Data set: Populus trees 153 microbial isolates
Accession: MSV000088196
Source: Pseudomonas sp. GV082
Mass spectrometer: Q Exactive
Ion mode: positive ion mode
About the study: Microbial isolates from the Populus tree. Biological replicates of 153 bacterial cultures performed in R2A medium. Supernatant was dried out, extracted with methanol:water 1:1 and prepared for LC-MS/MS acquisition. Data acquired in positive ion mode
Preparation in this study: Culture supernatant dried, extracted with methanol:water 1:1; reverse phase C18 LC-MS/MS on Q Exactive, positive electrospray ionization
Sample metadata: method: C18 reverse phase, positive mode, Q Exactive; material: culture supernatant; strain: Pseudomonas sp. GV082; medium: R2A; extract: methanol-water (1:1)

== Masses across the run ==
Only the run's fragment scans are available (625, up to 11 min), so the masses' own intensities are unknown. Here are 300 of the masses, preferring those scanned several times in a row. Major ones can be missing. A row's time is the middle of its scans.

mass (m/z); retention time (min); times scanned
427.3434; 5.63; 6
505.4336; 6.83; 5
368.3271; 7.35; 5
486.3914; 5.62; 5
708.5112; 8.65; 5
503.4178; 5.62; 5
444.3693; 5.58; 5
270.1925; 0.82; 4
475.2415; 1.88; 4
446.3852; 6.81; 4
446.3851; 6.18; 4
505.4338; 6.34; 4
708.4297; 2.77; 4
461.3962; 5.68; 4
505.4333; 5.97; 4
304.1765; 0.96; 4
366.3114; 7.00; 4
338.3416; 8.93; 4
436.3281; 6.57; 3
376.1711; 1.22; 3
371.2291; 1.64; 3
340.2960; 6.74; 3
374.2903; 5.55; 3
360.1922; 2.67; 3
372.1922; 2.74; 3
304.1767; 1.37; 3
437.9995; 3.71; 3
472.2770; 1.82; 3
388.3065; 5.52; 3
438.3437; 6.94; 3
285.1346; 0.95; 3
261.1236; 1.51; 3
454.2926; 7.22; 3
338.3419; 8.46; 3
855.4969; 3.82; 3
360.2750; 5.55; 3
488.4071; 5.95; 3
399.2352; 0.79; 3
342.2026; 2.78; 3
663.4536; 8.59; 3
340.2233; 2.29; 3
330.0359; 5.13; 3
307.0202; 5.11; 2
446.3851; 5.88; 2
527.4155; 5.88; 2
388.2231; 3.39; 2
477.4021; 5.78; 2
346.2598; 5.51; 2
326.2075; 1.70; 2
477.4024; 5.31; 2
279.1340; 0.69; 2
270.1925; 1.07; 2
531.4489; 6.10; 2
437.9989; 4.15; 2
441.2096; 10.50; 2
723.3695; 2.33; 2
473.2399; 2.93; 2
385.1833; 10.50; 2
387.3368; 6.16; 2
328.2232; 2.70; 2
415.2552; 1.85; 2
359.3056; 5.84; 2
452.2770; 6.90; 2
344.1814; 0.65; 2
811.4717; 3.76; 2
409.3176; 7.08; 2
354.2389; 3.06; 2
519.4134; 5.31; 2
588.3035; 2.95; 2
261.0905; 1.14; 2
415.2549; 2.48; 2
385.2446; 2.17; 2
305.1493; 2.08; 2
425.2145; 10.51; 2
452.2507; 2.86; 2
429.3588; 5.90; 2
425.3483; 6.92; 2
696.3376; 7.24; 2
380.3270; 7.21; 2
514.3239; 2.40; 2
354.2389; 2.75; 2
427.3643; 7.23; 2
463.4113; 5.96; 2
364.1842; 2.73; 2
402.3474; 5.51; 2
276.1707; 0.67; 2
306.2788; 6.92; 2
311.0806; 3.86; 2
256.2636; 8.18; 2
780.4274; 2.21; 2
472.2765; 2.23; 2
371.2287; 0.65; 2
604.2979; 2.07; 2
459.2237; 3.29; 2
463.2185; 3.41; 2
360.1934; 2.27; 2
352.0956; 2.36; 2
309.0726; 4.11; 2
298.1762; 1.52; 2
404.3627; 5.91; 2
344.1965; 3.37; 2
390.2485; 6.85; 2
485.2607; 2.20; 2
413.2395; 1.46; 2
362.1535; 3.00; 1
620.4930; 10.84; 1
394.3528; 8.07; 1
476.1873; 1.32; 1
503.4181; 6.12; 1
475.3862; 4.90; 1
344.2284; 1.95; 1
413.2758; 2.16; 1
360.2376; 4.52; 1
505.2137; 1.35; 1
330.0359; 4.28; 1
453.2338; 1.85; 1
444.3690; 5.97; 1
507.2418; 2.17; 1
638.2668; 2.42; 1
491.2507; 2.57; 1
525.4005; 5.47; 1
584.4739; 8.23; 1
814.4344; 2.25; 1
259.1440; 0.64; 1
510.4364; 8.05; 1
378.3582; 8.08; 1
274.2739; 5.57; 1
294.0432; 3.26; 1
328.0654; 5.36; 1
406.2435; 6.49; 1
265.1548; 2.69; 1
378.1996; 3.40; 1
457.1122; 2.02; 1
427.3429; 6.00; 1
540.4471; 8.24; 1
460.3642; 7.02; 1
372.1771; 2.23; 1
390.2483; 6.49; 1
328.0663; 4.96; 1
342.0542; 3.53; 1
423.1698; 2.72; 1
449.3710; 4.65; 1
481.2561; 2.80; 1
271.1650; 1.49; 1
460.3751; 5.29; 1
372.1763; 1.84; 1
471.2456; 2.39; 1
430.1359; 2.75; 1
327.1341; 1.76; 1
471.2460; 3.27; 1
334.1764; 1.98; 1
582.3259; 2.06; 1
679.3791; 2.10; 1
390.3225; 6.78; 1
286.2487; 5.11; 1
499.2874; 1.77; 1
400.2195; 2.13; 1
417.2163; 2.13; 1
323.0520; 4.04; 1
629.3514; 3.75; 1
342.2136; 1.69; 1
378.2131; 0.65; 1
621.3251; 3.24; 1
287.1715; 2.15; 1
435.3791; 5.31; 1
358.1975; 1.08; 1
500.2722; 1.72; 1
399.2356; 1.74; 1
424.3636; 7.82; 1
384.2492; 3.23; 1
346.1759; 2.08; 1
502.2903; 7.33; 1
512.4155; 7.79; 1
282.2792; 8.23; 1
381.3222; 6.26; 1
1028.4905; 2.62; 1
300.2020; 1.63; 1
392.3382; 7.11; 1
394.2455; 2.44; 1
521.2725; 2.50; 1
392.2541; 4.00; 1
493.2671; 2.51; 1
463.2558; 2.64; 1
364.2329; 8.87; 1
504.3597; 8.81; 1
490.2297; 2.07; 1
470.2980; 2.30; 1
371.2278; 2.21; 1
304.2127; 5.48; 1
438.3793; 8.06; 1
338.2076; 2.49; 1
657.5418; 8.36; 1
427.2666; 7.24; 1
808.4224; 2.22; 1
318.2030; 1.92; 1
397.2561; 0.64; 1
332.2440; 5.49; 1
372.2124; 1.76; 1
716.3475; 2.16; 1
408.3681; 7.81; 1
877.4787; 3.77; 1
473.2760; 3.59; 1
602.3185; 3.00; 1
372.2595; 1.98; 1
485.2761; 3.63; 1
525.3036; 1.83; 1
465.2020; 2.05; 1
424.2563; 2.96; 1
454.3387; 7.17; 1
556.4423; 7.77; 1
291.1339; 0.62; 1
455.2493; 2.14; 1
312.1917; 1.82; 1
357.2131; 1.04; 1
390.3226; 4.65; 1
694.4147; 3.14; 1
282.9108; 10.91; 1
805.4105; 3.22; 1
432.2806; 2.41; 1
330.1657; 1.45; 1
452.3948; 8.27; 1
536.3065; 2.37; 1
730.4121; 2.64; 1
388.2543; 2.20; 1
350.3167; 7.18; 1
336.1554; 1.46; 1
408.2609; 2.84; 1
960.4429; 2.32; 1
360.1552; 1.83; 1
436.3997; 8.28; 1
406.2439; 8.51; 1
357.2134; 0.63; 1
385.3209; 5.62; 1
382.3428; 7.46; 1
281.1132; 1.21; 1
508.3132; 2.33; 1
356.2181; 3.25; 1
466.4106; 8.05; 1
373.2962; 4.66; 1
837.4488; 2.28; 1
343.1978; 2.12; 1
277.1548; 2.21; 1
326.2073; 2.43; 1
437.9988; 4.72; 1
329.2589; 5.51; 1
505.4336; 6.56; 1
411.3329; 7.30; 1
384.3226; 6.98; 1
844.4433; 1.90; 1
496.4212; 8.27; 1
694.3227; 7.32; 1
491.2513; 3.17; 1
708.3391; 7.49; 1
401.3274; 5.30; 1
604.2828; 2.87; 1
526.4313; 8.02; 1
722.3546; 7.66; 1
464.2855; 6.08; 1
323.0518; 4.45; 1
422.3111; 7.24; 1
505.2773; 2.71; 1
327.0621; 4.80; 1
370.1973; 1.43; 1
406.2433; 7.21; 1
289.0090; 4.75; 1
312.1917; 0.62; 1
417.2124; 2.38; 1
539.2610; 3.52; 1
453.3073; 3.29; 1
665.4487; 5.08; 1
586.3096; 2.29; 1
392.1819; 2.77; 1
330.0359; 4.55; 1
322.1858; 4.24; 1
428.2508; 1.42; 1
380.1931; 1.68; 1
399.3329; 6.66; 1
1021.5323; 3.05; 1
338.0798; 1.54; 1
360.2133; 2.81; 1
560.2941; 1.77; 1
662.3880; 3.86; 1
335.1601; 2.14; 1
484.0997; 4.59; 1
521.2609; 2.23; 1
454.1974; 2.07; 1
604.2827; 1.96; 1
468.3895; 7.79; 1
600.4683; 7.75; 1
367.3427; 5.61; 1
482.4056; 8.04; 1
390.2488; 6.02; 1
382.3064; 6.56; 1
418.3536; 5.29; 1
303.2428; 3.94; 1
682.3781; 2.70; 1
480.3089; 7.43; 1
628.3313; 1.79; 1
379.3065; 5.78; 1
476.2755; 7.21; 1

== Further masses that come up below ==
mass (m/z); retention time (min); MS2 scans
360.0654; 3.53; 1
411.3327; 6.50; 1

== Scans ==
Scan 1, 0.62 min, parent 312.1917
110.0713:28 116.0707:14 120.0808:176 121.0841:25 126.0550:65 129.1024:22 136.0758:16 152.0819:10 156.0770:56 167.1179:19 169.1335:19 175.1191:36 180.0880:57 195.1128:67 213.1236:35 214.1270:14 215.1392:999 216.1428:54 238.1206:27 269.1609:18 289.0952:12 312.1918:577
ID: [M+H]+ of C15H25N3O4; a weak lead is Pro-Pro-Val, CC(C)C(NC(=O)C1CCCN1C(=O)C1CCCN1)C(=O)O or something close to it. Likely class: Polypeptides.
Assigned peaks: 120.0808 C8H10N+ | 126.0550 C6H8NO2+ | 156.0770 C6H10N3O2+ | 195.1128 C10H15N2O2+ | 215.1392 C10H19N2O3+ (C5H7NO lost) | 312.1918 C15H26N3O4+ (precursor)
Possible structures for C15H25N3O4 [M+H]+ (probability): Pro-Pro-Val, CC(C)C(NC(=O)C1CCCN1C(=O)C1CCCN1)C(=O)O: 0.38 | Pro-Val-Pro, CC(C)C(NC(=O)C1CCCN1)C(=O)N1CCCC1C(=O)O: 0.05 | something else: 0.57

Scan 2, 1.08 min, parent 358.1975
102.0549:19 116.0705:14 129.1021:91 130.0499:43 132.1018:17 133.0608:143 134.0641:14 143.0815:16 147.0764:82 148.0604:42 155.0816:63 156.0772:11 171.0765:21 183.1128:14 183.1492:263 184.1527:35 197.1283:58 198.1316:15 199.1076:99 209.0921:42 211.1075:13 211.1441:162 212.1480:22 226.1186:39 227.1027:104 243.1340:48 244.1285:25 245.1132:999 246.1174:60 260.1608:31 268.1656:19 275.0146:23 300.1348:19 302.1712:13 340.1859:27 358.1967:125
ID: [M+H]+ of C16H27N3O6; a weak lead is Ile-Pro-Glu, CCC(C)C(N)C(=O)N1CCCC1C(=O)NC(CCC(=O)O)C(=O)O or something close to it.
Assigned peaks: 129.1021 C6H13N2O+ | 130.0499 C5H8NO3+ | 133.0608 C4H9N2O3+ | 147.0764 C5H11N2O3+ | 148.0604 C5H10NO4+ | 155.0816 C7H11N2O2+ | 183.1492 C10H19N2O+ | 197.1283 C10H17N2O2+ | 199.1076 C9H15N2O3+ | 209.0921 C10H13N2O3+ | 211.1441 C11H19N2O2+ | 227.1027 C10H15N2O4+ | 243.1340 C11H19N2O4+ | 245.1132 C10H17N2O5+ | 358.1967 C16H28N3O6+ (precursor)
Possible structures for C16H27N3O6 [M+H]+ (probability): Ile-Pro-Glu, CCC(C)C(N)C(=O)N1CCCC1C(=O)NC(CCC(=O)O)C(=O)O: 0.16 | Leu-Pro-Glu, CC(C)CC(N)C(=O)N1CCCC1C(=O)NC(CCC(=O)O)C(=O)O: 0.10 | something else: 0.74

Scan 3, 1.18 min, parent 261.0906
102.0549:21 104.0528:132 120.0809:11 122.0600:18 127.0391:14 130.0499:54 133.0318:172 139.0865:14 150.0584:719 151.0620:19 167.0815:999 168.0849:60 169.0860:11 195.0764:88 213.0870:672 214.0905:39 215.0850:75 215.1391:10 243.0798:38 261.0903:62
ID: [M+H]+ of PyroGlu-Met (C10H16N2O4S); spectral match. CSCCC(NC(=O)C1CCC(=O)N1)C(=O)O. Compound class: Organic acids and derivatives / Carboxylic acids and derivatives.
Assigned peaks: 102.0549 C4H8NO2+ | 104.0528 C4H10NS+ | 120.0809 C8H10N+ | 122.0600 C7H8NO+ | 130.0499 C5H8NO3+ | 133.0318 C5H9O2S+ | 139.0865 C7H11N2O+ | 150.0584 C5H12NO2S+ | 167.0815 C8H11N2O2+ (C2H6O2S lost) | 195.0764 C9H11N2O3+ | 213.0870 C9H13N2O4+ (CH4S lost) | 215.0850 C9H15N2O2S+ (CH2O2 lost) | 243.0798 C10H15N2O3S+ (H2O lost) | 261.0903 C10H17N2O4S+ (precursor)

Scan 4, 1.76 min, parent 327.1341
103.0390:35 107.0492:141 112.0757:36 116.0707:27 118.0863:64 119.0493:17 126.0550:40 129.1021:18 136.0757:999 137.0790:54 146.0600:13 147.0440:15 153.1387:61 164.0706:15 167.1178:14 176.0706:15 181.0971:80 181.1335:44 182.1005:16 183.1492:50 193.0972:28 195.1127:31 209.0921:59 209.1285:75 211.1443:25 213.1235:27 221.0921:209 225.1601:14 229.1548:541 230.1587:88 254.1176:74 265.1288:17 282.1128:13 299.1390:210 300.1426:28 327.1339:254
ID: [M+H]+ of C18H18N2O4; a weak lead is O=C1NC(Cc2ccc(O)cc2)C(=O)NC1Cc1ccc(O)cc1 or something close to it.
Assigned peaks: 107.0492 C7H7O+ | 118.0863 C5H12NO2+ | 136.0757 C8H10NO+ | 181.0971 C9H13N2O2+ | 209.0921 C10H13N2O3+ | 221.0921 C11H13N2O3+ | 254.1176 C16H16NO2+ (C2H3NO2 lost) | 299.1390 C17H19N2O3+ (CO lost) | 327.1339 C18H19N2O4+ (precursor)

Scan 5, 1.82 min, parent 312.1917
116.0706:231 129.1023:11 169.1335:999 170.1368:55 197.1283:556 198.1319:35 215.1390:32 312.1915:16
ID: [M+H]+ of C15H25N3O4; a weak lead is Pro-Val-Pro, CC(C)C(NC(=O)C1CCCN1)C(=O)N1CCCC1C(=O)O or something close to it. Likely class: Carboxylic acids and derivatives.
Assigned peaks: 116.0706 C5H10NO2+ | 169.1335 C9H17N2O+ | 197.1283 C10H17N2O2+ | 312.1915 C15H26N3O4+ (precursor)
Possible structures for C15H25N3O4 [M+H]+ (probability): Pro-Val-Pro, CC(C)C(NC(=O)C1CCCN1)C(=O)N1CCCC1C(=O)O: 0.30 | Val-pro-pro, CC(C)C(N)C(=O)N1CCCC1C(=O)N1CCCC1C(=O)O: 0.11 | something else: 0.59

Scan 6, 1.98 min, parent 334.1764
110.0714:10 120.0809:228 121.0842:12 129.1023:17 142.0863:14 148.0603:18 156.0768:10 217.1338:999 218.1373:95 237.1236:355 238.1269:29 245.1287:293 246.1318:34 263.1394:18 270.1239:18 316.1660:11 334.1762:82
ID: [M+H]+ of C17H23N3O4; a weak lead is Pro-Phe-Ala, CC(NC(=O)C(Cc1ccccc1)NC(=O)C1CCCN1)C(=O)O or something close to it. Likely class: Polypeptides.
Assigned peaks: 120.0809 C8H10N+ | 217.1338 C13H17N2O+ | 237.1236 C12H17N2O3+ (C5H7NO lost) | 245.1287 C14H17N2O2+ (C3H7NO2 lost) | 334.1762 C17H24N3O4+ (precursor)
Possible structures for C17H23N3O4 [M+H]+ (probability): Pro-Phe-Ala, CC(NC(=O)C(Cc1ccccc1)NC(=O)C1CCCN1)C(=O)O: 0.39 | something else: 0.61

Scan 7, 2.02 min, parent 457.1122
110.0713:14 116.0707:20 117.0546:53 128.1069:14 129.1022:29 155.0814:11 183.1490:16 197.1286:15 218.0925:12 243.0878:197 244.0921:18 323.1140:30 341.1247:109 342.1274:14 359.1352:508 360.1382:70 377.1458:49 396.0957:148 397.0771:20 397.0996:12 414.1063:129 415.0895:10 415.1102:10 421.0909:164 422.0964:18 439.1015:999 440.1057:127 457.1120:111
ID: C17H21N4O9P, [M+H]+: flavin mononucleotide or an isomer (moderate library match). Cc1cc2nc3c(O)nc(=O)nc-3n(CC(O)C(O)C(O)COP(=O)(O)O)c2cc1C. Compound class: Nucleosides, nucleotides, and analogues / Flavin nucleotides.
Assigned peaks: 243.0878 C12H11N4O2+ | 359.1352 C17H19N4O5+ (H3PO4 lost) | 396.0957 C16H19N3O7P+ (CH3NO2 lost) | 421.0909 C17H18N4O7P+ (2 H2O lost) | 439.1015 C17H20N4O8P+ (H2O lost) | 457.1120 C17H22N4O9P+ (precursor)

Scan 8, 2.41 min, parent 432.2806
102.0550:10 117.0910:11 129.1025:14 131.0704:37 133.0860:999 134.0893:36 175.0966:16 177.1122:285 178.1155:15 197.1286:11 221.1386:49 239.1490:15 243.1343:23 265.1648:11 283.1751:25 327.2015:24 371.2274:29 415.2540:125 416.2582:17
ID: C18H38O10, seen as [M+NH4]+; assigned to Nonaethylene glycol, OCCOCCOCCOCCOCCOCCOCCOCCOCCO. Likely class: Organooxygen compounds.
Assigned peaks: 133.0860 C6H13O3+ | 177.1122 C8H17O4+ | 221.1386 C10H21O5+ | 415.2540 C18H39O10+ (NH3 lost)
Possible structures for C18H38O10 [M+NH4]+ (probability): Nonaethylene glycol, OCCOCCOCCOCCOCCOCCOCCOCCOCCO: 0.92 | something else: 0.08

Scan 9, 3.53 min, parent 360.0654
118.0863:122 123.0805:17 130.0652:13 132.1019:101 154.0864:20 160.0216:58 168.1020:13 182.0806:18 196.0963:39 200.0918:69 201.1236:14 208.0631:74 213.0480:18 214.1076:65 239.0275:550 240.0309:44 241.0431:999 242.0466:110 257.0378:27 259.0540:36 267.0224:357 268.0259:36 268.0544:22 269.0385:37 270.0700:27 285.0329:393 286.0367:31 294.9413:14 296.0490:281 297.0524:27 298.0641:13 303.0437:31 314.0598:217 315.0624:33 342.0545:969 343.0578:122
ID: Likely Indolokine A8, O=C(O)CNC(=O)C1=NC(C(=O)O)=C(c2c[nH]c3ccccc23)SC1 (C16H13N3O5S, [M+H]+). Likely class: Carboxylic acids and derivatives.
Assigned peaks: 160.0216 C9H6NS+ | 239.0275 C13H7N2OS+ | 241.0431 C13H9N2OS+ | 285.0329 C14H9N2O3S+ (C2H5NO2 lost) | 296.0490 C15H10N3O2S+ (CH2O2 + H2O lost) | 314.0598 C15H12N3O3S+ (CH2O2 lost) | 342.0545 C16H12N3O4S+ (H2O lost)
Possible structures for C16H13N3O5S [M+H]+ (probability): Indolokine A8, O=C(O)CNC(=O)C1=NC(C(=O)O)=C(c2c[nH]c3ccccc23)SC1: 0.73 | something else: 0.27

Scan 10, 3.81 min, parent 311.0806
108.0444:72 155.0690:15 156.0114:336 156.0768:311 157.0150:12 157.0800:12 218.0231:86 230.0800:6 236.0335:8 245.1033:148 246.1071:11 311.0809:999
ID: C12H14N4O4S, seen as [M+H]+. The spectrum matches Sulfadimethoxine, COc1cc(NS(=O)(=O)c2ccc(N)cc2)nc(OC)n1 (MSI level 2). Belongs to Benzene and substituted derivatives.
Assigned peaks: 108.0444 C6H6NO+ | 156.0114 C6H6NO2S+ | 156.0768 C6H10N3O2+ | 218.0231 C6H8N3O4S+ (C6H7N lost) | 245.1033 C12H13N4O2+ (H2O2S lost) | 311.0809 C12H15N4O4S+ (precursor)

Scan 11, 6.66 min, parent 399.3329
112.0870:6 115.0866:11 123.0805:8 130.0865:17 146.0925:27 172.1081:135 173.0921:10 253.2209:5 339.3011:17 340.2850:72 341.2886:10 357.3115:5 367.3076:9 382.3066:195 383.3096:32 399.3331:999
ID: [M+H]+ of C21H42N4O3; a weak lead is CCCCCCCCCCCCCC(=O)NC(CCCN=C(N)N)C(=O)OC or something close to it. Likely class: Carboxylic acids and derivatives.
Assigned peaks: 115.0866 C5H11N2O+ | 130.0865 C6H12NO2+ | 146.0925 C5H12N3O2+ | 172.1081 C7H14N3O2+ | 173.0921 C7H13N2O3+ | 339.3011 C20H39N2O2+ (CH4N2O lost) | 340.2850 C20H38NO3+ (CH5N3 lost) | 367.3076 C20H39N4O2+ (CH4O lost) | 382.3066 C21H40N3O3+ (NH3 lost) | 399.3331 C21H43N4O3+ (precursor)

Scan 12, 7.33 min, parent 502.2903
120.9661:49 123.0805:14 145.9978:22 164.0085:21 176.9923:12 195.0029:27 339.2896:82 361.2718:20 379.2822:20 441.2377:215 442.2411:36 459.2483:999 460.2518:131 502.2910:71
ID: LPE 18:1, C23H46NO7P, [M+Na]+ (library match). The chain is known only by its carbons and double bonds. Class: lysophosphatidylethanolamine.
Assigned peaks: 145.9978 C2H6NNaO3P+ | 164.0085 C2H8NNaO4P+ | 176.9923 C3H7NaO5P+ | 195.0029 C3H9NaO6P+ | 339.2896 C21H39O3+ | 361.2718 C21H38NaO3+ | 379.2822 C21H40NaO4+ | 441.2377 C21H39NaO6P+ (C2H7NO lost) | 459.2483 C21H41NaO7P+ (C2H5N lost) | 502.2910 C23H46NNaO7P+ (precursor)

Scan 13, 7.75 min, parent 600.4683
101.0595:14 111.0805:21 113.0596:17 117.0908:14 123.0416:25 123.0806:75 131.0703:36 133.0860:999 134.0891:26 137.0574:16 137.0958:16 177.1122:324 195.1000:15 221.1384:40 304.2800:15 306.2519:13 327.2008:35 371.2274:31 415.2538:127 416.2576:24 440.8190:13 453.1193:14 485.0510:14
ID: [M+NH4]+ of C30H62O10; probably Polidocanol, CCCCCCCCCCCCOCCOCCOCCOCCOCCOCCOCCOCCOCCO or a near isomer. Likely class: Organooxygen compounds.
Assigned peaks: 123.0806 C8H11O+ | 133.0860 C6H13O3+ | 177.1122 C8H17O4+ | 415.2538 C18H39O10+

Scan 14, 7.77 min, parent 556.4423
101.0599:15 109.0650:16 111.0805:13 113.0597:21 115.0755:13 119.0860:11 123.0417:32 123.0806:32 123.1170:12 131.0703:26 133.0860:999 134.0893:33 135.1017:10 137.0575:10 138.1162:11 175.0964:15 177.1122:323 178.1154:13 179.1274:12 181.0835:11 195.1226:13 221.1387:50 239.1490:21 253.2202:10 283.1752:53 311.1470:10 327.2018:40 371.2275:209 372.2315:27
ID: [M+NH4]+ of C28H58O9; a weak lead is Octaethylene glycol monododecyl ether, CCCCCCCCCCCCOCCOCCOCCOCCOCCOCCOCCOCCO or something close to it. Likely class: Organooxygen compounds.
Assigned peaks: 133.0860 C6H13O3+ | 177.1122 C8H17O4+ | 221.1387 C10H21O5+ | 283.1752 C12H27O7+ | 371.2275 C16H35O9+

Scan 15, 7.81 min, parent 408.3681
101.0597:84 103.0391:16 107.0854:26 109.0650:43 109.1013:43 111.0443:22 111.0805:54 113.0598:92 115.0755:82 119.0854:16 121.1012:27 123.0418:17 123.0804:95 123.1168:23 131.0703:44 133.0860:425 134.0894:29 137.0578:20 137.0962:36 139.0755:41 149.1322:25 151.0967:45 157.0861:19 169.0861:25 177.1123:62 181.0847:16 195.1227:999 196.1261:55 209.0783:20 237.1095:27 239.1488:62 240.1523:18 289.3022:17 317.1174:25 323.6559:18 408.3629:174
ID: [M+NH4]+ of C22H46O5; a weak lead is 2-[2-[2-(2-tetradecoxyethoxy)ethoxy]ethoxy]ethanol, CCCCCCCCCCCCCCOCCOCCOCCOCCO or something close to it.
Assigned peaks: 101.0597 C5H9O2+ | 109.0650 C7H9O+ | 109.1013 C8H13+ | 111.0805 C7H11O+ | 113.0598 C6H9O2+ | 115.0755 C6H11O2+ | 123.0804 C8H11O+ | 131.0703 C6H11O3+ | 139.0755 C8H11O2+ | 151.0967 C6H15O4+ | 195.1227 C8H19O5+

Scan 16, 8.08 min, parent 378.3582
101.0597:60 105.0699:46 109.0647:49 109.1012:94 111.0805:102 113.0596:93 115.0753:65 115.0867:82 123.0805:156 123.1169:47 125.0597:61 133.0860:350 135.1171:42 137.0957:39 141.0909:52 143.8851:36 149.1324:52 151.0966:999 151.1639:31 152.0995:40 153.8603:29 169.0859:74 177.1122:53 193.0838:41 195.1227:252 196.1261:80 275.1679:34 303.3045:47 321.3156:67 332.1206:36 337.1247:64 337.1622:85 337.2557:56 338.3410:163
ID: [M+NH4]+ of C21H44O4; a weak lead is 2-[2-(2-pentadecoxyethoxy)ethoxy]ethanol, CCCCCCCCCCCCCCCOCCOCCOCCO or something close to it.
Assigned peaks: 101.0597 C5H9O2+ | 105.0699 C8H9+ | 109.0647 C7H9O+ | 109.1012 C8H13+ | 111.0805 C7H11O+ | 113.0596 C6H9O2+ | 115.0753 C6H11O2+ | 123.0805 C8H11O+ | 123.1169 C9H15+ | 135.1171 C10H15+ | 141.0909 C8H13O2+ | 149.1324 C11H17+ | 151.0966 C6H15O4+

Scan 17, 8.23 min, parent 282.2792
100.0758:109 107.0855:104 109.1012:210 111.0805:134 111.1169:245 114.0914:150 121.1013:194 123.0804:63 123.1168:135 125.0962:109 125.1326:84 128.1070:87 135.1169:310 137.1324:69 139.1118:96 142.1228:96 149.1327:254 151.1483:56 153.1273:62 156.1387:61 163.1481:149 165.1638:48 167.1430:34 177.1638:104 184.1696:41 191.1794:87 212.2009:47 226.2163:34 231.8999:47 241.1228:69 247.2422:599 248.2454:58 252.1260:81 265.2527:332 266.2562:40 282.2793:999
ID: Tentatively the lipid FA 18:1 amide (C18H35NO, [M+H]+).
Assigned peaks: 100.0758 C5H10NO+ | 107.0855 C8H11+ | 109.1012 C8H13+ | 111.0805 C7H11O+ | 111.1169 C8H15+ | 114.0914 C6H12NO+ | 121.1013 C9H13+ | 123.0804 C8H11O+ | 123.1168 C9H15+ | 125.0962 C8H13O+ | 125.1326 C9H17+ | 128.1070 C7H14NO+ | 135.1169 C10H15+ | 137.1324 C10H17+ | 139.1118 C9H15O+ | 142.1228 C8H16NO+ | 149.1327 C11H17+ | 151.1483 C11H19+ | 153.1273 C10H17O+ | 156.1387 C9H18NO+ | 165.1638 C12H21+ | 167.1430 C11H19O+ | 184.1696 C11H22NO+ (C7H14 lost) | 212.2009 C13H26NO+ (C5H10 lost) | 226.2163 C14H28NO+ (C4H8 lost) | 247.2422 C18H31+ (H2O + NH3 lost) | 265.2527 C18H33O+ (NH3 lost) | 282.2793 C18H36NO+ (precursor)

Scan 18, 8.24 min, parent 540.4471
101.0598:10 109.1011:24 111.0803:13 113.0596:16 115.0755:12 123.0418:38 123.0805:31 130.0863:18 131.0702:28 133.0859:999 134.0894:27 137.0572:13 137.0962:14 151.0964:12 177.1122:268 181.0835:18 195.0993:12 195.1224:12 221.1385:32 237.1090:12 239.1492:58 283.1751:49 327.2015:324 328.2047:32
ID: [M+NH4]+ of C28H58O8; a weak lead is CCCCCCCCCCCCCCOCCOCCOCCOCCOCCOCCOCCO or something close to it. Likely class: Organooxygen compounds.
Assigned peaks: 239.1492 C10H23O6+ | 283.1751 C12H27O7+ | 327.2015 C14H31O8+

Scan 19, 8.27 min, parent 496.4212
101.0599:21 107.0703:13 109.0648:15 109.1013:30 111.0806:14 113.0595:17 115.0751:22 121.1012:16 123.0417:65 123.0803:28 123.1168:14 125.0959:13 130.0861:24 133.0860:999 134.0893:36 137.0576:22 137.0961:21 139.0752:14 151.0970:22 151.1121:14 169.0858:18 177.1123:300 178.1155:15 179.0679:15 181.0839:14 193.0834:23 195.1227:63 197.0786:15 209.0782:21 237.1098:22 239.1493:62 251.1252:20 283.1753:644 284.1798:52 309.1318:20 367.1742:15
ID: [M+NH4]+ of C26H54O7; a weak lead is 3,6,9,12,15,18-Hexaoxadotriacontan-1-ol, CCCCCCCCCCCCCCOCCOCCOCCOCCOCCOCCO or something close to it. Likely class: Organooxygen compounds.
Assigned peaks: 195.1227 C8H19O5+ | 239.1493 C10H23O6+ | 283.1753 C12H27O7+
Possible structures for C26H54O7 [M+NH4]+ (probability): 3,6,9,12,15,18-Hexaoxadotriacontan-1-ol, CCCCCCCCCCCCCCOCCOCCOCCOCCOCCOCCO: 0.43 | CCCCCCCCCCCCC(C)OCCOCCOCCOCCOCCOCCO (in silico): 0.07 | something else: 0.50

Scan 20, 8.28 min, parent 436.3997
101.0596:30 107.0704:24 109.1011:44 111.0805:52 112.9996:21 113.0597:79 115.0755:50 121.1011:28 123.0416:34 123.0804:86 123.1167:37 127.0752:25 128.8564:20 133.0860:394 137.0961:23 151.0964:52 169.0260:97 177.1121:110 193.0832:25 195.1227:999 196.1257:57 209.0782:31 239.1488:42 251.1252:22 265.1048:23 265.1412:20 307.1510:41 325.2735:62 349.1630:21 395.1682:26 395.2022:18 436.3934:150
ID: [M+NH4]+ of C24H50O5; a weak lead is 2-[2-[2-(2-hexadecoxyethoxy)ethoxy]ethoxy]ethanol, CCCCCCCCCCCCCCCCOCCOCCOCCOCCO or something close to it. Likely class: Organooxygen compounds.
Assigned peaks: 109.1011 C8H13+ | 111.0805 C7H11O+ | 113.0597 C6H9O2+ | 115.0755 C6H11O2+ | 123.0804 C8H11O+ | 151.0964 C6H15O4+ | 195.1227 C8H19O5+

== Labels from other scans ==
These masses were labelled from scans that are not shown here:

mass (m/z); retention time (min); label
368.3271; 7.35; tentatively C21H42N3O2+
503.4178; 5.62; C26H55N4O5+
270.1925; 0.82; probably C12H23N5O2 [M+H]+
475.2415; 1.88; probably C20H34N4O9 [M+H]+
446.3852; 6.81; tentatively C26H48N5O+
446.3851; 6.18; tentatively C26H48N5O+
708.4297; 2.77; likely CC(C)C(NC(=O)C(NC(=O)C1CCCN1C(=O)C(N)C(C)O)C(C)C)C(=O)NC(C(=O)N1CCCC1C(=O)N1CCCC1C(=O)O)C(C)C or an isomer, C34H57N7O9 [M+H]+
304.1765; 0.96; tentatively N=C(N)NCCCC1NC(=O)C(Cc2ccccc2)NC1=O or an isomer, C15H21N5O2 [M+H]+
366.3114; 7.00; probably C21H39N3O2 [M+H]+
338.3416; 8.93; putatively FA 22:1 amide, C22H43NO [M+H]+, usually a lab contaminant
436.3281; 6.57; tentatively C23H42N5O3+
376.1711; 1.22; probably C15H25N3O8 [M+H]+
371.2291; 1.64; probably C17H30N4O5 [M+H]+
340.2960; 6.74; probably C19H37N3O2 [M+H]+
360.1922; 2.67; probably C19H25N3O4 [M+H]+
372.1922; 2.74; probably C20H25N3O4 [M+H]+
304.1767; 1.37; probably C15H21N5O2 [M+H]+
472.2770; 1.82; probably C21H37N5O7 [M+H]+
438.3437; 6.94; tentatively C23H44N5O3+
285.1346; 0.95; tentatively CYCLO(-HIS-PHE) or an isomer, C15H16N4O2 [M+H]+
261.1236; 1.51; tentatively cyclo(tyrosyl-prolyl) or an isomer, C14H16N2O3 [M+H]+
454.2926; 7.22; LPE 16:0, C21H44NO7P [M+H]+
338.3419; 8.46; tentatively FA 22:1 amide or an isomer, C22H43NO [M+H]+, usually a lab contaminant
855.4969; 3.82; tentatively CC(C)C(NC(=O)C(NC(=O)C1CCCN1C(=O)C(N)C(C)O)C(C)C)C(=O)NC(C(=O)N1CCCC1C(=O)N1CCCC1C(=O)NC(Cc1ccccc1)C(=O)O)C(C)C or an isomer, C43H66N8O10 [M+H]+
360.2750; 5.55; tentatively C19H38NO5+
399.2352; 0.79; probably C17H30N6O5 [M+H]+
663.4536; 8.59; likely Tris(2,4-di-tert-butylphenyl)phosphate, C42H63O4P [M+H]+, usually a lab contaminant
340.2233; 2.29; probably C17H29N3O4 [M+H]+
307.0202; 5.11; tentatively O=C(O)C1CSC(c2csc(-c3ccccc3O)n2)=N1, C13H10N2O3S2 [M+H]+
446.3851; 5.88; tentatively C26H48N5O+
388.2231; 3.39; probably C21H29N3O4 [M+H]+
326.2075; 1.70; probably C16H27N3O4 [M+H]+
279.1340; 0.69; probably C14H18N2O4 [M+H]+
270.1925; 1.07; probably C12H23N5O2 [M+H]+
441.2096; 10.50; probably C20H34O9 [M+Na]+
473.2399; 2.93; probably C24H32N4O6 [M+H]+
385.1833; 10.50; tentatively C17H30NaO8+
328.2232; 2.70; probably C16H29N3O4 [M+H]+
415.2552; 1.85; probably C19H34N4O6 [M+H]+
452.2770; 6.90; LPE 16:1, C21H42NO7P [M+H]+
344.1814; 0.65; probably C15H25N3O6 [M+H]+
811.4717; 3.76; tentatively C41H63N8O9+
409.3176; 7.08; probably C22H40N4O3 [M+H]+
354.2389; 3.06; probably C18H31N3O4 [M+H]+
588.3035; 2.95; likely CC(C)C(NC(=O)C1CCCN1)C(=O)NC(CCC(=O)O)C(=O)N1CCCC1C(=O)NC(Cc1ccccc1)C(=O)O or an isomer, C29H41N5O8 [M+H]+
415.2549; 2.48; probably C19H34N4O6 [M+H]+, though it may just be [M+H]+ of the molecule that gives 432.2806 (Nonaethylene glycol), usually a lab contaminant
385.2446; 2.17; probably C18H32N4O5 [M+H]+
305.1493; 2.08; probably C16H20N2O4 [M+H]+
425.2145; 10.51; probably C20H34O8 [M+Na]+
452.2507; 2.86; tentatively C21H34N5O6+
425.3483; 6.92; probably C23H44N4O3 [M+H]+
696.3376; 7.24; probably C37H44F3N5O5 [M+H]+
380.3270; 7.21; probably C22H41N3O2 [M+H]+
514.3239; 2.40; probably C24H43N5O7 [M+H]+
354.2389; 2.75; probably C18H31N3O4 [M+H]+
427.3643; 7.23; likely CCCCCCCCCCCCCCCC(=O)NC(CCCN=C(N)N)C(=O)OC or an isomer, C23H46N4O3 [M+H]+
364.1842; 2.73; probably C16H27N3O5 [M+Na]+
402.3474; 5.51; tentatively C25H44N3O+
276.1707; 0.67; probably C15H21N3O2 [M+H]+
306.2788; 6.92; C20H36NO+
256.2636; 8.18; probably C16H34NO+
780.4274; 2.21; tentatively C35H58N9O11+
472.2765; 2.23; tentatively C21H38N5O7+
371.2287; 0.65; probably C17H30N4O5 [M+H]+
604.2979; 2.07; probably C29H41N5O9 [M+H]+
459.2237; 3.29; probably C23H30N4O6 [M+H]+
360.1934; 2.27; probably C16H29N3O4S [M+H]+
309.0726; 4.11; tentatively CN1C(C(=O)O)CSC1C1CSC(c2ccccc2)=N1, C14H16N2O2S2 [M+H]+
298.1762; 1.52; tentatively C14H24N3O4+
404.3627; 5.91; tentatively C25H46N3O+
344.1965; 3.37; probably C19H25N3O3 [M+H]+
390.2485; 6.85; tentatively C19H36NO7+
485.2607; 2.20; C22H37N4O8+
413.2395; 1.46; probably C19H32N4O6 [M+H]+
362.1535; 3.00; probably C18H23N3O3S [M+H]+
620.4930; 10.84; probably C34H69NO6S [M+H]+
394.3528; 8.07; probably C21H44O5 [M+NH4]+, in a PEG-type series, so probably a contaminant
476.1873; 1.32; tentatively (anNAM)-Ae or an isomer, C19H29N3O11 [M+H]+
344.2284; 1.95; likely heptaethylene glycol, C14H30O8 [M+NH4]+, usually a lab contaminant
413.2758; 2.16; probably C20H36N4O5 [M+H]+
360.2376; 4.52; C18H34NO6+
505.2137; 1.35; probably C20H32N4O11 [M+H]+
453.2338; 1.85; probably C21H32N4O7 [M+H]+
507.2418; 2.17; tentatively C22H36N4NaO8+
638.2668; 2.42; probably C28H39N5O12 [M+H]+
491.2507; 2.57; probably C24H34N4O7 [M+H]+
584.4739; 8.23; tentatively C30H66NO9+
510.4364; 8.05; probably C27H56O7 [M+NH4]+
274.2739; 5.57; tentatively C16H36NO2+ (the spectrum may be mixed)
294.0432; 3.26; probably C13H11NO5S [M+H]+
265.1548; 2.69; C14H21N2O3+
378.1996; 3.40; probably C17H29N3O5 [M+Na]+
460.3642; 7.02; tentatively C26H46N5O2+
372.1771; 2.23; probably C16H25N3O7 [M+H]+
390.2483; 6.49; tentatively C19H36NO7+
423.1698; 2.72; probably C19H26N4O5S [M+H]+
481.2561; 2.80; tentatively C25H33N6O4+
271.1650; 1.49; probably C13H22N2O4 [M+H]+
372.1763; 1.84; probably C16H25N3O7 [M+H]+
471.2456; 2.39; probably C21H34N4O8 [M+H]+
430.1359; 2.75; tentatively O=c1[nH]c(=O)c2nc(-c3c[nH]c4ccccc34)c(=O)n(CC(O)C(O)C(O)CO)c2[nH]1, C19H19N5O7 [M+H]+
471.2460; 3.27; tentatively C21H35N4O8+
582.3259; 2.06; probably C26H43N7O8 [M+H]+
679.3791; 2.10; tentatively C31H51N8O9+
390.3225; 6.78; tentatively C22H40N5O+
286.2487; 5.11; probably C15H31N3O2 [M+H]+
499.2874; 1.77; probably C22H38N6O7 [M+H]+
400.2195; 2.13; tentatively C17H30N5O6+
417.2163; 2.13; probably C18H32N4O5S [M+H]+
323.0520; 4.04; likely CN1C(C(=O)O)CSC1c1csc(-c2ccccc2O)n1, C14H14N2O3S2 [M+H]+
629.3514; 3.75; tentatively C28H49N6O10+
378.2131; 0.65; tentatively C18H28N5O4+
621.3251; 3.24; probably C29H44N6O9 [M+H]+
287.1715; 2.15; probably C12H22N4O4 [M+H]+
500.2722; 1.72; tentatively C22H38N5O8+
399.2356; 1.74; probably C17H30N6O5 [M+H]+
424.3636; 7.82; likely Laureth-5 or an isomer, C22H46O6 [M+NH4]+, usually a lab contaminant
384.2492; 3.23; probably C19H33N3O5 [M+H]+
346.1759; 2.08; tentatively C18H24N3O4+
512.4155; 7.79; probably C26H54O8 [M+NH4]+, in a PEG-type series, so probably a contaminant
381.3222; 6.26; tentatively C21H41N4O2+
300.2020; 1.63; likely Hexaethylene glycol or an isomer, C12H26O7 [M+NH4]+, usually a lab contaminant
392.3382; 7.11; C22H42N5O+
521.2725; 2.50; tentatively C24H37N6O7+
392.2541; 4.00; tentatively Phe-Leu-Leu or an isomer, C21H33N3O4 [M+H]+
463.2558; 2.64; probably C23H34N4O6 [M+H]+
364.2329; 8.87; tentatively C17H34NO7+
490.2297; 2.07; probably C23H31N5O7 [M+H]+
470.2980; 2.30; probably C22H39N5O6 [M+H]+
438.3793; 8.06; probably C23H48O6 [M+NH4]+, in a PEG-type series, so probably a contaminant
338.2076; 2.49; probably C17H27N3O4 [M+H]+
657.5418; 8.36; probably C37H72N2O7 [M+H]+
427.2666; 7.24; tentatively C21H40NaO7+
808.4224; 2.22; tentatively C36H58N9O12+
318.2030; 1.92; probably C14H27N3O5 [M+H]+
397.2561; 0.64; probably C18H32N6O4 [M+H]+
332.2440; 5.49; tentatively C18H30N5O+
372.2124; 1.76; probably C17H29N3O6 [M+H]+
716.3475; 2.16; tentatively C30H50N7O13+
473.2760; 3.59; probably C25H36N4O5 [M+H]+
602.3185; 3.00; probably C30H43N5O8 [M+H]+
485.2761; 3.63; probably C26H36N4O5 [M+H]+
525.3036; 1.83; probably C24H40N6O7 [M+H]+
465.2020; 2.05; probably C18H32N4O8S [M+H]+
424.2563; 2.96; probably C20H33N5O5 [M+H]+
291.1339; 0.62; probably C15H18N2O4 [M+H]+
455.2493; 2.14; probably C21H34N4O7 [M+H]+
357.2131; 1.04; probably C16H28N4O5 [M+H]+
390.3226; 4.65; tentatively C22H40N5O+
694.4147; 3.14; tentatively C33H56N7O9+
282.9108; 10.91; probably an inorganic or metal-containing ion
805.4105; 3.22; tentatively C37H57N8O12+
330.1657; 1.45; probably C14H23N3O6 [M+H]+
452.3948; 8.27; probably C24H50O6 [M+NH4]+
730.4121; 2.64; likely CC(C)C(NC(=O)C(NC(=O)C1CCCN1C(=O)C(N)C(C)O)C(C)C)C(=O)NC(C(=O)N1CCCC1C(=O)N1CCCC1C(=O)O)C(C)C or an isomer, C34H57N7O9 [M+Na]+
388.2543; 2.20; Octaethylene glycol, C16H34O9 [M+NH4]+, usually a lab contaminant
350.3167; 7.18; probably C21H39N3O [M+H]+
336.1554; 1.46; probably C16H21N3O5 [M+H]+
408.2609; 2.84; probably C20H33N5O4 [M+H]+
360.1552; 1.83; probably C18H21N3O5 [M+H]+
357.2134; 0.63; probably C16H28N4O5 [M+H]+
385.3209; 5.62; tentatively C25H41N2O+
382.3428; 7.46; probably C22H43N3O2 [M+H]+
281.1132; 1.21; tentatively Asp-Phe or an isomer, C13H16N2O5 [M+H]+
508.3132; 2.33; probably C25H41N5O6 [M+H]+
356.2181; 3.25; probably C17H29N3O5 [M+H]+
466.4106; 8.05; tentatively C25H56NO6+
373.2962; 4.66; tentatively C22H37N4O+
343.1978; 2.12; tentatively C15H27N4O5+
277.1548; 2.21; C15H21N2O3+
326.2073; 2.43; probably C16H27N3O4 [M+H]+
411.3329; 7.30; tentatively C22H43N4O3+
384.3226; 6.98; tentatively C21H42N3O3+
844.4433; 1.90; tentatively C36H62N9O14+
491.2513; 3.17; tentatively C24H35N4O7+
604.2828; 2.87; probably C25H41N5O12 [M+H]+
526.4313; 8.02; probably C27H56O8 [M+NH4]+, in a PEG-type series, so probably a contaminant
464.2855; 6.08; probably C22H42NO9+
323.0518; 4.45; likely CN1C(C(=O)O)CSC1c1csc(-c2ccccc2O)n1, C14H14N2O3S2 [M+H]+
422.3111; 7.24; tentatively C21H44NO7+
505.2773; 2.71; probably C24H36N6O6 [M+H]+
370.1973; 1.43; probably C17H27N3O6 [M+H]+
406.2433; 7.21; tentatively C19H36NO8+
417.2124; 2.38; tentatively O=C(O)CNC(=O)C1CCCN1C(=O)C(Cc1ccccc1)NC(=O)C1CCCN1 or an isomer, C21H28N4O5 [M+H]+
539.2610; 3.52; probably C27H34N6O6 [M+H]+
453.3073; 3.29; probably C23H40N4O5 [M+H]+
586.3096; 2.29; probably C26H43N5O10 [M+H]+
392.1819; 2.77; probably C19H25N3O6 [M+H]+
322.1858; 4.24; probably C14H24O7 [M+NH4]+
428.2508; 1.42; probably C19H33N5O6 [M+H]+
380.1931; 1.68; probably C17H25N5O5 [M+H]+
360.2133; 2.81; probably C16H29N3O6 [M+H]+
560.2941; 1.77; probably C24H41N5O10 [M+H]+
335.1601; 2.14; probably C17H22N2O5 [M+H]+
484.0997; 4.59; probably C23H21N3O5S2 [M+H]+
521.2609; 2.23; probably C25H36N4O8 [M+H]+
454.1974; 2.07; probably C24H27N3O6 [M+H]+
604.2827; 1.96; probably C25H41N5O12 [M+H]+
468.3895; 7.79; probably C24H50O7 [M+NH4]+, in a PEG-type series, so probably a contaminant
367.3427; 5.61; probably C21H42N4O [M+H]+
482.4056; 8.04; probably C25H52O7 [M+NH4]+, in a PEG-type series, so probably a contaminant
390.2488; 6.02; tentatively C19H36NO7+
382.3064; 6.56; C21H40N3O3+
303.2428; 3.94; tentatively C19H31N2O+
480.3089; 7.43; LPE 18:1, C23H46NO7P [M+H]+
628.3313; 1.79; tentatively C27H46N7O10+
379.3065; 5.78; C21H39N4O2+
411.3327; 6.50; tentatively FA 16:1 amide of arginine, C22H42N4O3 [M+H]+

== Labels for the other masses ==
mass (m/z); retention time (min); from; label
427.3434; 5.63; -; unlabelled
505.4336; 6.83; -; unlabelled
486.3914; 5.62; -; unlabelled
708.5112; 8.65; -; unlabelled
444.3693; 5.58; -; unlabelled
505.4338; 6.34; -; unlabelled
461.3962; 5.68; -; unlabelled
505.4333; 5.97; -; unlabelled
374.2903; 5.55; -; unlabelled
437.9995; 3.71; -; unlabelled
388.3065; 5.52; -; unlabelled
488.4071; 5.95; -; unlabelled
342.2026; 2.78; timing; probably [M+H]+ of the molecule that gives 364.1842 (C16H27N3O5)
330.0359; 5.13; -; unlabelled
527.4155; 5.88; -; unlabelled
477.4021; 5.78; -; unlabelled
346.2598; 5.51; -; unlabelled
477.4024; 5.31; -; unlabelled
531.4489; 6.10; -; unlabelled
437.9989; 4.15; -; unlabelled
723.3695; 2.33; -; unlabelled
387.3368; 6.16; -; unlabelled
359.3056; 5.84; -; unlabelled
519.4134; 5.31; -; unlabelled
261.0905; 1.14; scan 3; putatively PyroGlu-Met, C10H16N2O4S [M+H]+
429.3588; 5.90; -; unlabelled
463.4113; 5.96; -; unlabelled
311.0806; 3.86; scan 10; putatively Sulfadimethoxine, C12H14N4O4S [M+H]+, often an added standard
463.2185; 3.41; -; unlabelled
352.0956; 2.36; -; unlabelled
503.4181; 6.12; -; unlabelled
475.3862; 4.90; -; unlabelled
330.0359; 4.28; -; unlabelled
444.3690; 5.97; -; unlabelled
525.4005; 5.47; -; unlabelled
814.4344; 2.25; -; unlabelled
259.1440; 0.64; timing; probably [M+H-NH3]+ of the molecule that gives 276.1707 (C15H21N3O2)
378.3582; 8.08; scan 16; tentatively 2-[2-(2-pentadecoxyethoxy)ethoxy]ethanol or an isomer, C21H44O4 [M+NH4]+, usually a lab contaminant
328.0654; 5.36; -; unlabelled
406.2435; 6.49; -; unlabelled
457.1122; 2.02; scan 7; tentatively flavin mononucleotide or an isomer, C17H21N4O9P [M+H]+
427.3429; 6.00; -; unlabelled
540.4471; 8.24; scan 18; tentatively CCCCCCCCCCCCCCOCCOCCOCCOCCOCCOCCOCCO or an isomer, C28H58O8 [M+NH4]+, usually a lab contaminant
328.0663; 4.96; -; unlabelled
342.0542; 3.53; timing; probably [M+H-H2O]+ of the molecule that gives 360.0654 (likely Indolokine A8)
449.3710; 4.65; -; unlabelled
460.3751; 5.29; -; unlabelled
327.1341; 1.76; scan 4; tentatively O=C1NC(Cc2ccc(O)cc2)C(=O)NC1Cc1ccc(O)cc1 or an isomer, C18H18N2O4 [M+H]+
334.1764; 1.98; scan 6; tentatively Pro-Phe-Ala or an isomer, C17H23N3O4 [M+H]+
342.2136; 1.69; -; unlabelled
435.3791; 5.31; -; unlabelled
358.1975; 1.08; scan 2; tentatively Ile-Pro-Glu or an isomer, C16H27N3O6 [M+H]+
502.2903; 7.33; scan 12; putatively LPE 18:1, C23H46NO7P [M+Na]+
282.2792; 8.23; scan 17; tentatively FA 18:1 amide, C18H35NO [M+H]+, usually a lab contaminant
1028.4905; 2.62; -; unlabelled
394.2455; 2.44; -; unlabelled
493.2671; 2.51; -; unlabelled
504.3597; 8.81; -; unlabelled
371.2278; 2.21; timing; probably [M+H]+ of the molecule that gives 388.2543 (Octaethylene glycol), usually a lab contaminant
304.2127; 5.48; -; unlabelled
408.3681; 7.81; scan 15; tentatively 2-[2-[2-(2-tetradecoxyethoxy)ethoxy]ethoxy]ethanol or an isomer, C22H46O5 [M+NH4]+, usually a lab contaminant
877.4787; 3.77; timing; probably [M+Na]+ of the molecule that gives 855.4969 (C43H66N8O10)
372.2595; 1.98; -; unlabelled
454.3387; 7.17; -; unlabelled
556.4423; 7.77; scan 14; tentatively Octaethylene glycol monododecyl ether or an isomer, C28H58O9 [M+NH4]+, usually a lab contaminant
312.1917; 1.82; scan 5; tentatively Pro-Val-Pro or an isomer, C15H25N3O4 [M+H]+
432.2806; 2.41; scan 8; Nonaethylene glycol, C18H38O10 [M+NH4]+, usually a lab contaminant
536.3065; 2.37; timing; probably [M+Na]+ of the molecule that gives 514.3239 (C24H43N5O7)
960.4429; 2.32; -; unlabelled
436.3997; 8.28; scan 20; tentatively 2-[2-[2-(2-hexadecoxyethoxy)ethoxy]ethoxy]ethanol or an isomer, C24H50O5 [M+NH4]+, usually a lab contaminant
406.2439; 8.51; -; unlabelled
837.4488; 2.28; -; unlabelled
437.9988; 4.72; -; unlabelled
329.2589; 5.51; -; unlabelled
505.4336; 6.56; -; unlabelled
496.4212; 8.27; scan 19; tentatively 3,6,9,12,15,18-Hexaoxadotriacontan-1-ol or an isomer, C26H54O7 [M+NH4]+, usually a lab contaminant
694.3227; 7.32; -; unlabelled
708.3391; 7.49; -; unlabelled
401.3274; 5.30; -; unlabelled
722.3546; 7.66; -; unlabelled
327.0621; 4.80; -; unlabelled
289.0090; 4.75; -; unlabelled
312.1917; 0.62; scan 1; tentatively Pro-Pro-Val or an isomer, C15H25N3O4 [M+H]+
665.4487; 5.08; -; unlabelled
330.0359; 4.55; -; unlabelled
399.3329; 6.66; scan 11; tentatively CCCCCCCCCCCCCC(=O)NC(CCCN=C(N)N)C(=O)OC or an isomer, C21H42N4O3 [M+H]+
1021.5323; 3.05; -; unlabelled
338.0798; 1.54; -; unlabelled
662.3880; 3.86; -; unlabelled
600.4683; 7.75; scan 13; likely Polidocanol or an isomer, C30H62O10 [M+NH4]+, usually a lab contaminant
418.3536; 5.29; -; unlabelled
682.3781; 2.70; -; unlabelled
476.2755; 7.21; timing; probably [M+Na]+ of the molecule that gives 454.2926 (LPE 16:0)
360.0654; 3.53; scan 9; likely Indolokine A8, C16H13N3O5S [M+H]+

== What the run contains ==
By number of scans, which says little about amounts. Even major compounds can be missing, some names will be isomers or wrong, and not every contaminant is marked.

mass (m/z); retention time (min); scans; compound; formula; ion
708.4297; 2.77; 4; likely CC(C)C(NC(=O)C(NC(=O)C1CCCN1C(=O)C(N)C(C)O)C(C)C)C(=O)NC(C(=O)N1CCCC1C(=O)N1CCCC1C(=O)O)C(C)C or an isomer; C34H57N7O9; [M+H]+
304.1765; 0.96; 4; tentatively N=C(N)NCCCC1NC(=O)C(Cc2ccccc2)NC1=O or an isomer; C15H21N5O2; [M+H]+
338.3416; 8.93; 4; putatively FA 22:1 amide, usually a lab contaminant; C22H43NO; [M+H]+
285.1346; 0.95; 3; tentatively CYCLO(-HIS-PHE) or an isomer; C15H16N4O2; [M+H]+
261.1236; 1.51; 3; tentatively cyclo(tyrosyl-prolyl) or an isomer; C14H16N2O3; [M+H]+
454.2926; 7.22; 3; LPE 16:0; C21H44NO7P; [M+H]+
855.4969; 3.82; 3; tentatively CC(C)C(NC(=O)C(NC(=O)C1CCCN1C(=O)C(N)C(C)O)C(C)C)C(=O)NC(C(=O)N1CCCC1C(=O)N1CCCC1C(=O)NC(Cc1ccccc1)C(=O)O)C(C)C or an isomer; C43H66N8O10; [M+H]+
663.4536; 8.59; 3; likely Tris(2,4-di-tert-butylphenyl)phosphate, usually a lab contaminant; C42H63O4P; [M+H]+
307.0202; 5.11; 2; tentatively O=C(O)C1CSC(c2csc(-c3ccccc3O)n2)=N1; C13H10N2O3S2; [M+H]+
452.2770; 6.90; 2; LPE 16:1; C21H42NO7P; [M+H]+
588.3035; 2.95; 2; likely CC(C)C(NC(=O)C1CCCN1)C(=O)NC(CCC(=O)O)C(=O)N1CCCC1C(=O)NC(Cc1ccccc1)C(=O)O or an isomer; C29H41N5O8; [M+H]+
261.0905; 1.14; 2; putatively PyroGlu-Met; C10H16N2O4S; [M+H]+
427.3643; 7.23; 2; likely CCCCCCCCCCCCCCCC(=O)NC(CCCN=C(N)N)C(=O)OC or an isomer; C23H46N4O3; [M+H]+
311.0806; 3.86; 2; putatively Sulfadimethoxine, often an added standard; C12H14N4O4S; [M+H]+
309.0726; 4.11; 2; tentatively CN1C(C(=O)O)CSC1C1CSC(c2ccccc2)=N1; C14H16N2O2S2; [M+H]+
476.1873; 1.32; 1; tentatively (anNAM)-Ae or an isomer; C19H29N3O11; [M+H]+
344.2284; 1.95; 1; likely heptaethylene glycol, usually a lab contaminant; C14H30O8; [M+NH4]+
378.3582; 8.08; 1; tentatively 2-[2-(2-pentadecoxyethoxy)ethoxy]ethanol or an isomer, usually a lab contaminant; C21H44O4; [M+NH4]+
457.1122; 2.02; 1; tentatively flavin mononucleotide or an isomer; C17H21N4O9P; [M+H]+
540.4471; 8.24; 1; tentatively CCCCCCCCCCCCCCOCCOCCOCCOCCOCCOCCOCCO or an isomer, usually a lab contaminant; C28H58O8; [M+NH4]+
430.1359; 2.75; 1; tentatively O=c1[nH]c(=O)c2nc(-c3c[nH]c4ccccc34)c(=O)n(CC(O)C(O)C(O)CO)c2[nH]1; C19H19N5O7; [M+H]+
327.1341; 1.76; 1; tentatively O=C1NC(Cc2ccc(O)cc2)C(=O)NC1Cc1ccc(O)cc1 or an isomer; C18H18N2O4; [M+H]+
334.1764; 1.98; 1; tentatively Pro-Phe-Ala or an isomer; C17H23N3O4; [M+H]+
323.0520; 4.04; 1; likely CN1C(C(=O)O)CSC1c1csc(-c2ccccc2O)n1; C14H14N2O3S2; [M+H]+
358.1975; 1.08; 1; tentatively Ile-Pro-Glu or an isomer; C16H27N3O6; [M+H]+
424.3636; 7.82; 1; likely Laureth-5 or an isomer, usually a lab contaminant; C22H46O6; [M+NH4]+
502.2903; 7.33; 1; putatively LPE 18:1; C23H46NO7P; [M+Na]+
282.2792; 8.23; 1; tentatively FA 18:1 amide, usually a lab contaminant; C18H35NO; [M+H]+
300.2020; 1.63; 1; likely Hexaethylene glycol or an isomer, usually a lab contaminant; C12H26O7; [M+NH4]+
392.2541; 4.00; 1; tentatively Phe-Leu-Leu or an isomer; C21H33N3O4; [M+H]+
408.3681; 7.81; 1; tentatively 2-[2-[2-(2-tetradecoxyethoxy)ethoxy]ethoxy]ethanol or an isomer, usually a lab contaminant; C22H46O5; [M+NH4]+
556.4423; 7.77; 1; tentatively Octaethylene glycol monododecyl ether or an isomer, usually a lab contaminant; C28H58O9; [M+NH4]+
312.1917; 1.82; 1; tentatively Pro-Val-Pro or an isomer; C15H25N3O4; [M+H]+
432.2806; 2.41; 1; Nonaethylene glycol, usually a lab contaminant; C18H38O10; [M+NH4]+
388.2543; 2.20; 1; Octaethylene glycol, usually a lab contaminant; C16H34O9; [M+NH4]+
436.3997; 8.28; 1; tentatively 2-[2-[2-(2-hexadecoxyethoxy)ethoxy]ethoxy]ethanol or an isomer, usually a lab contaminant; C24H50O5; [M+NH4]+
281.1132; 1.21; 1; tentatively Asp-Phe or an isomer; C13H16N2O5; [M+H]+
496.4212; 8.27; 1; tentatively 3,6,9,12,15,18-Hexaoxadotriacontan-1-ol or an isomer, usually a lab contaminant; C26H54O7; [M+NH4]+
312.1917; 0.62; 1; tentatively Pro-Pro-Val or an isomer; C15H25N3O4; [M+H]+
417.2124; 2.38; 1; tentatively O=C(O)CNC(=O)C1CCCN1C(=O)C(Cc1ccccc1)NC(=O)C1CCCN1 or an isomer; C21H28N4O5; [M+H]+
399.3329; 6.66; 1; tentatively CCCCCCCCCCCCCC(=O)NC(CCCN=C(N)N)C(=O)OC or an isomer; C21H42N4O3; [M+H]+
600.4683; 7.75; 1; likely Polidocanol or an isomer, usually a lab contaminant; C30H62O10; [M+NH4]+
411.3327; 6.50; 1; tentatively FA 16:1 amide of arginine; C22H42N4O3; [M+H]+
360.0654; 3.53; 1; likely Indolokine A8; C16H13N3O5S; [M+H]+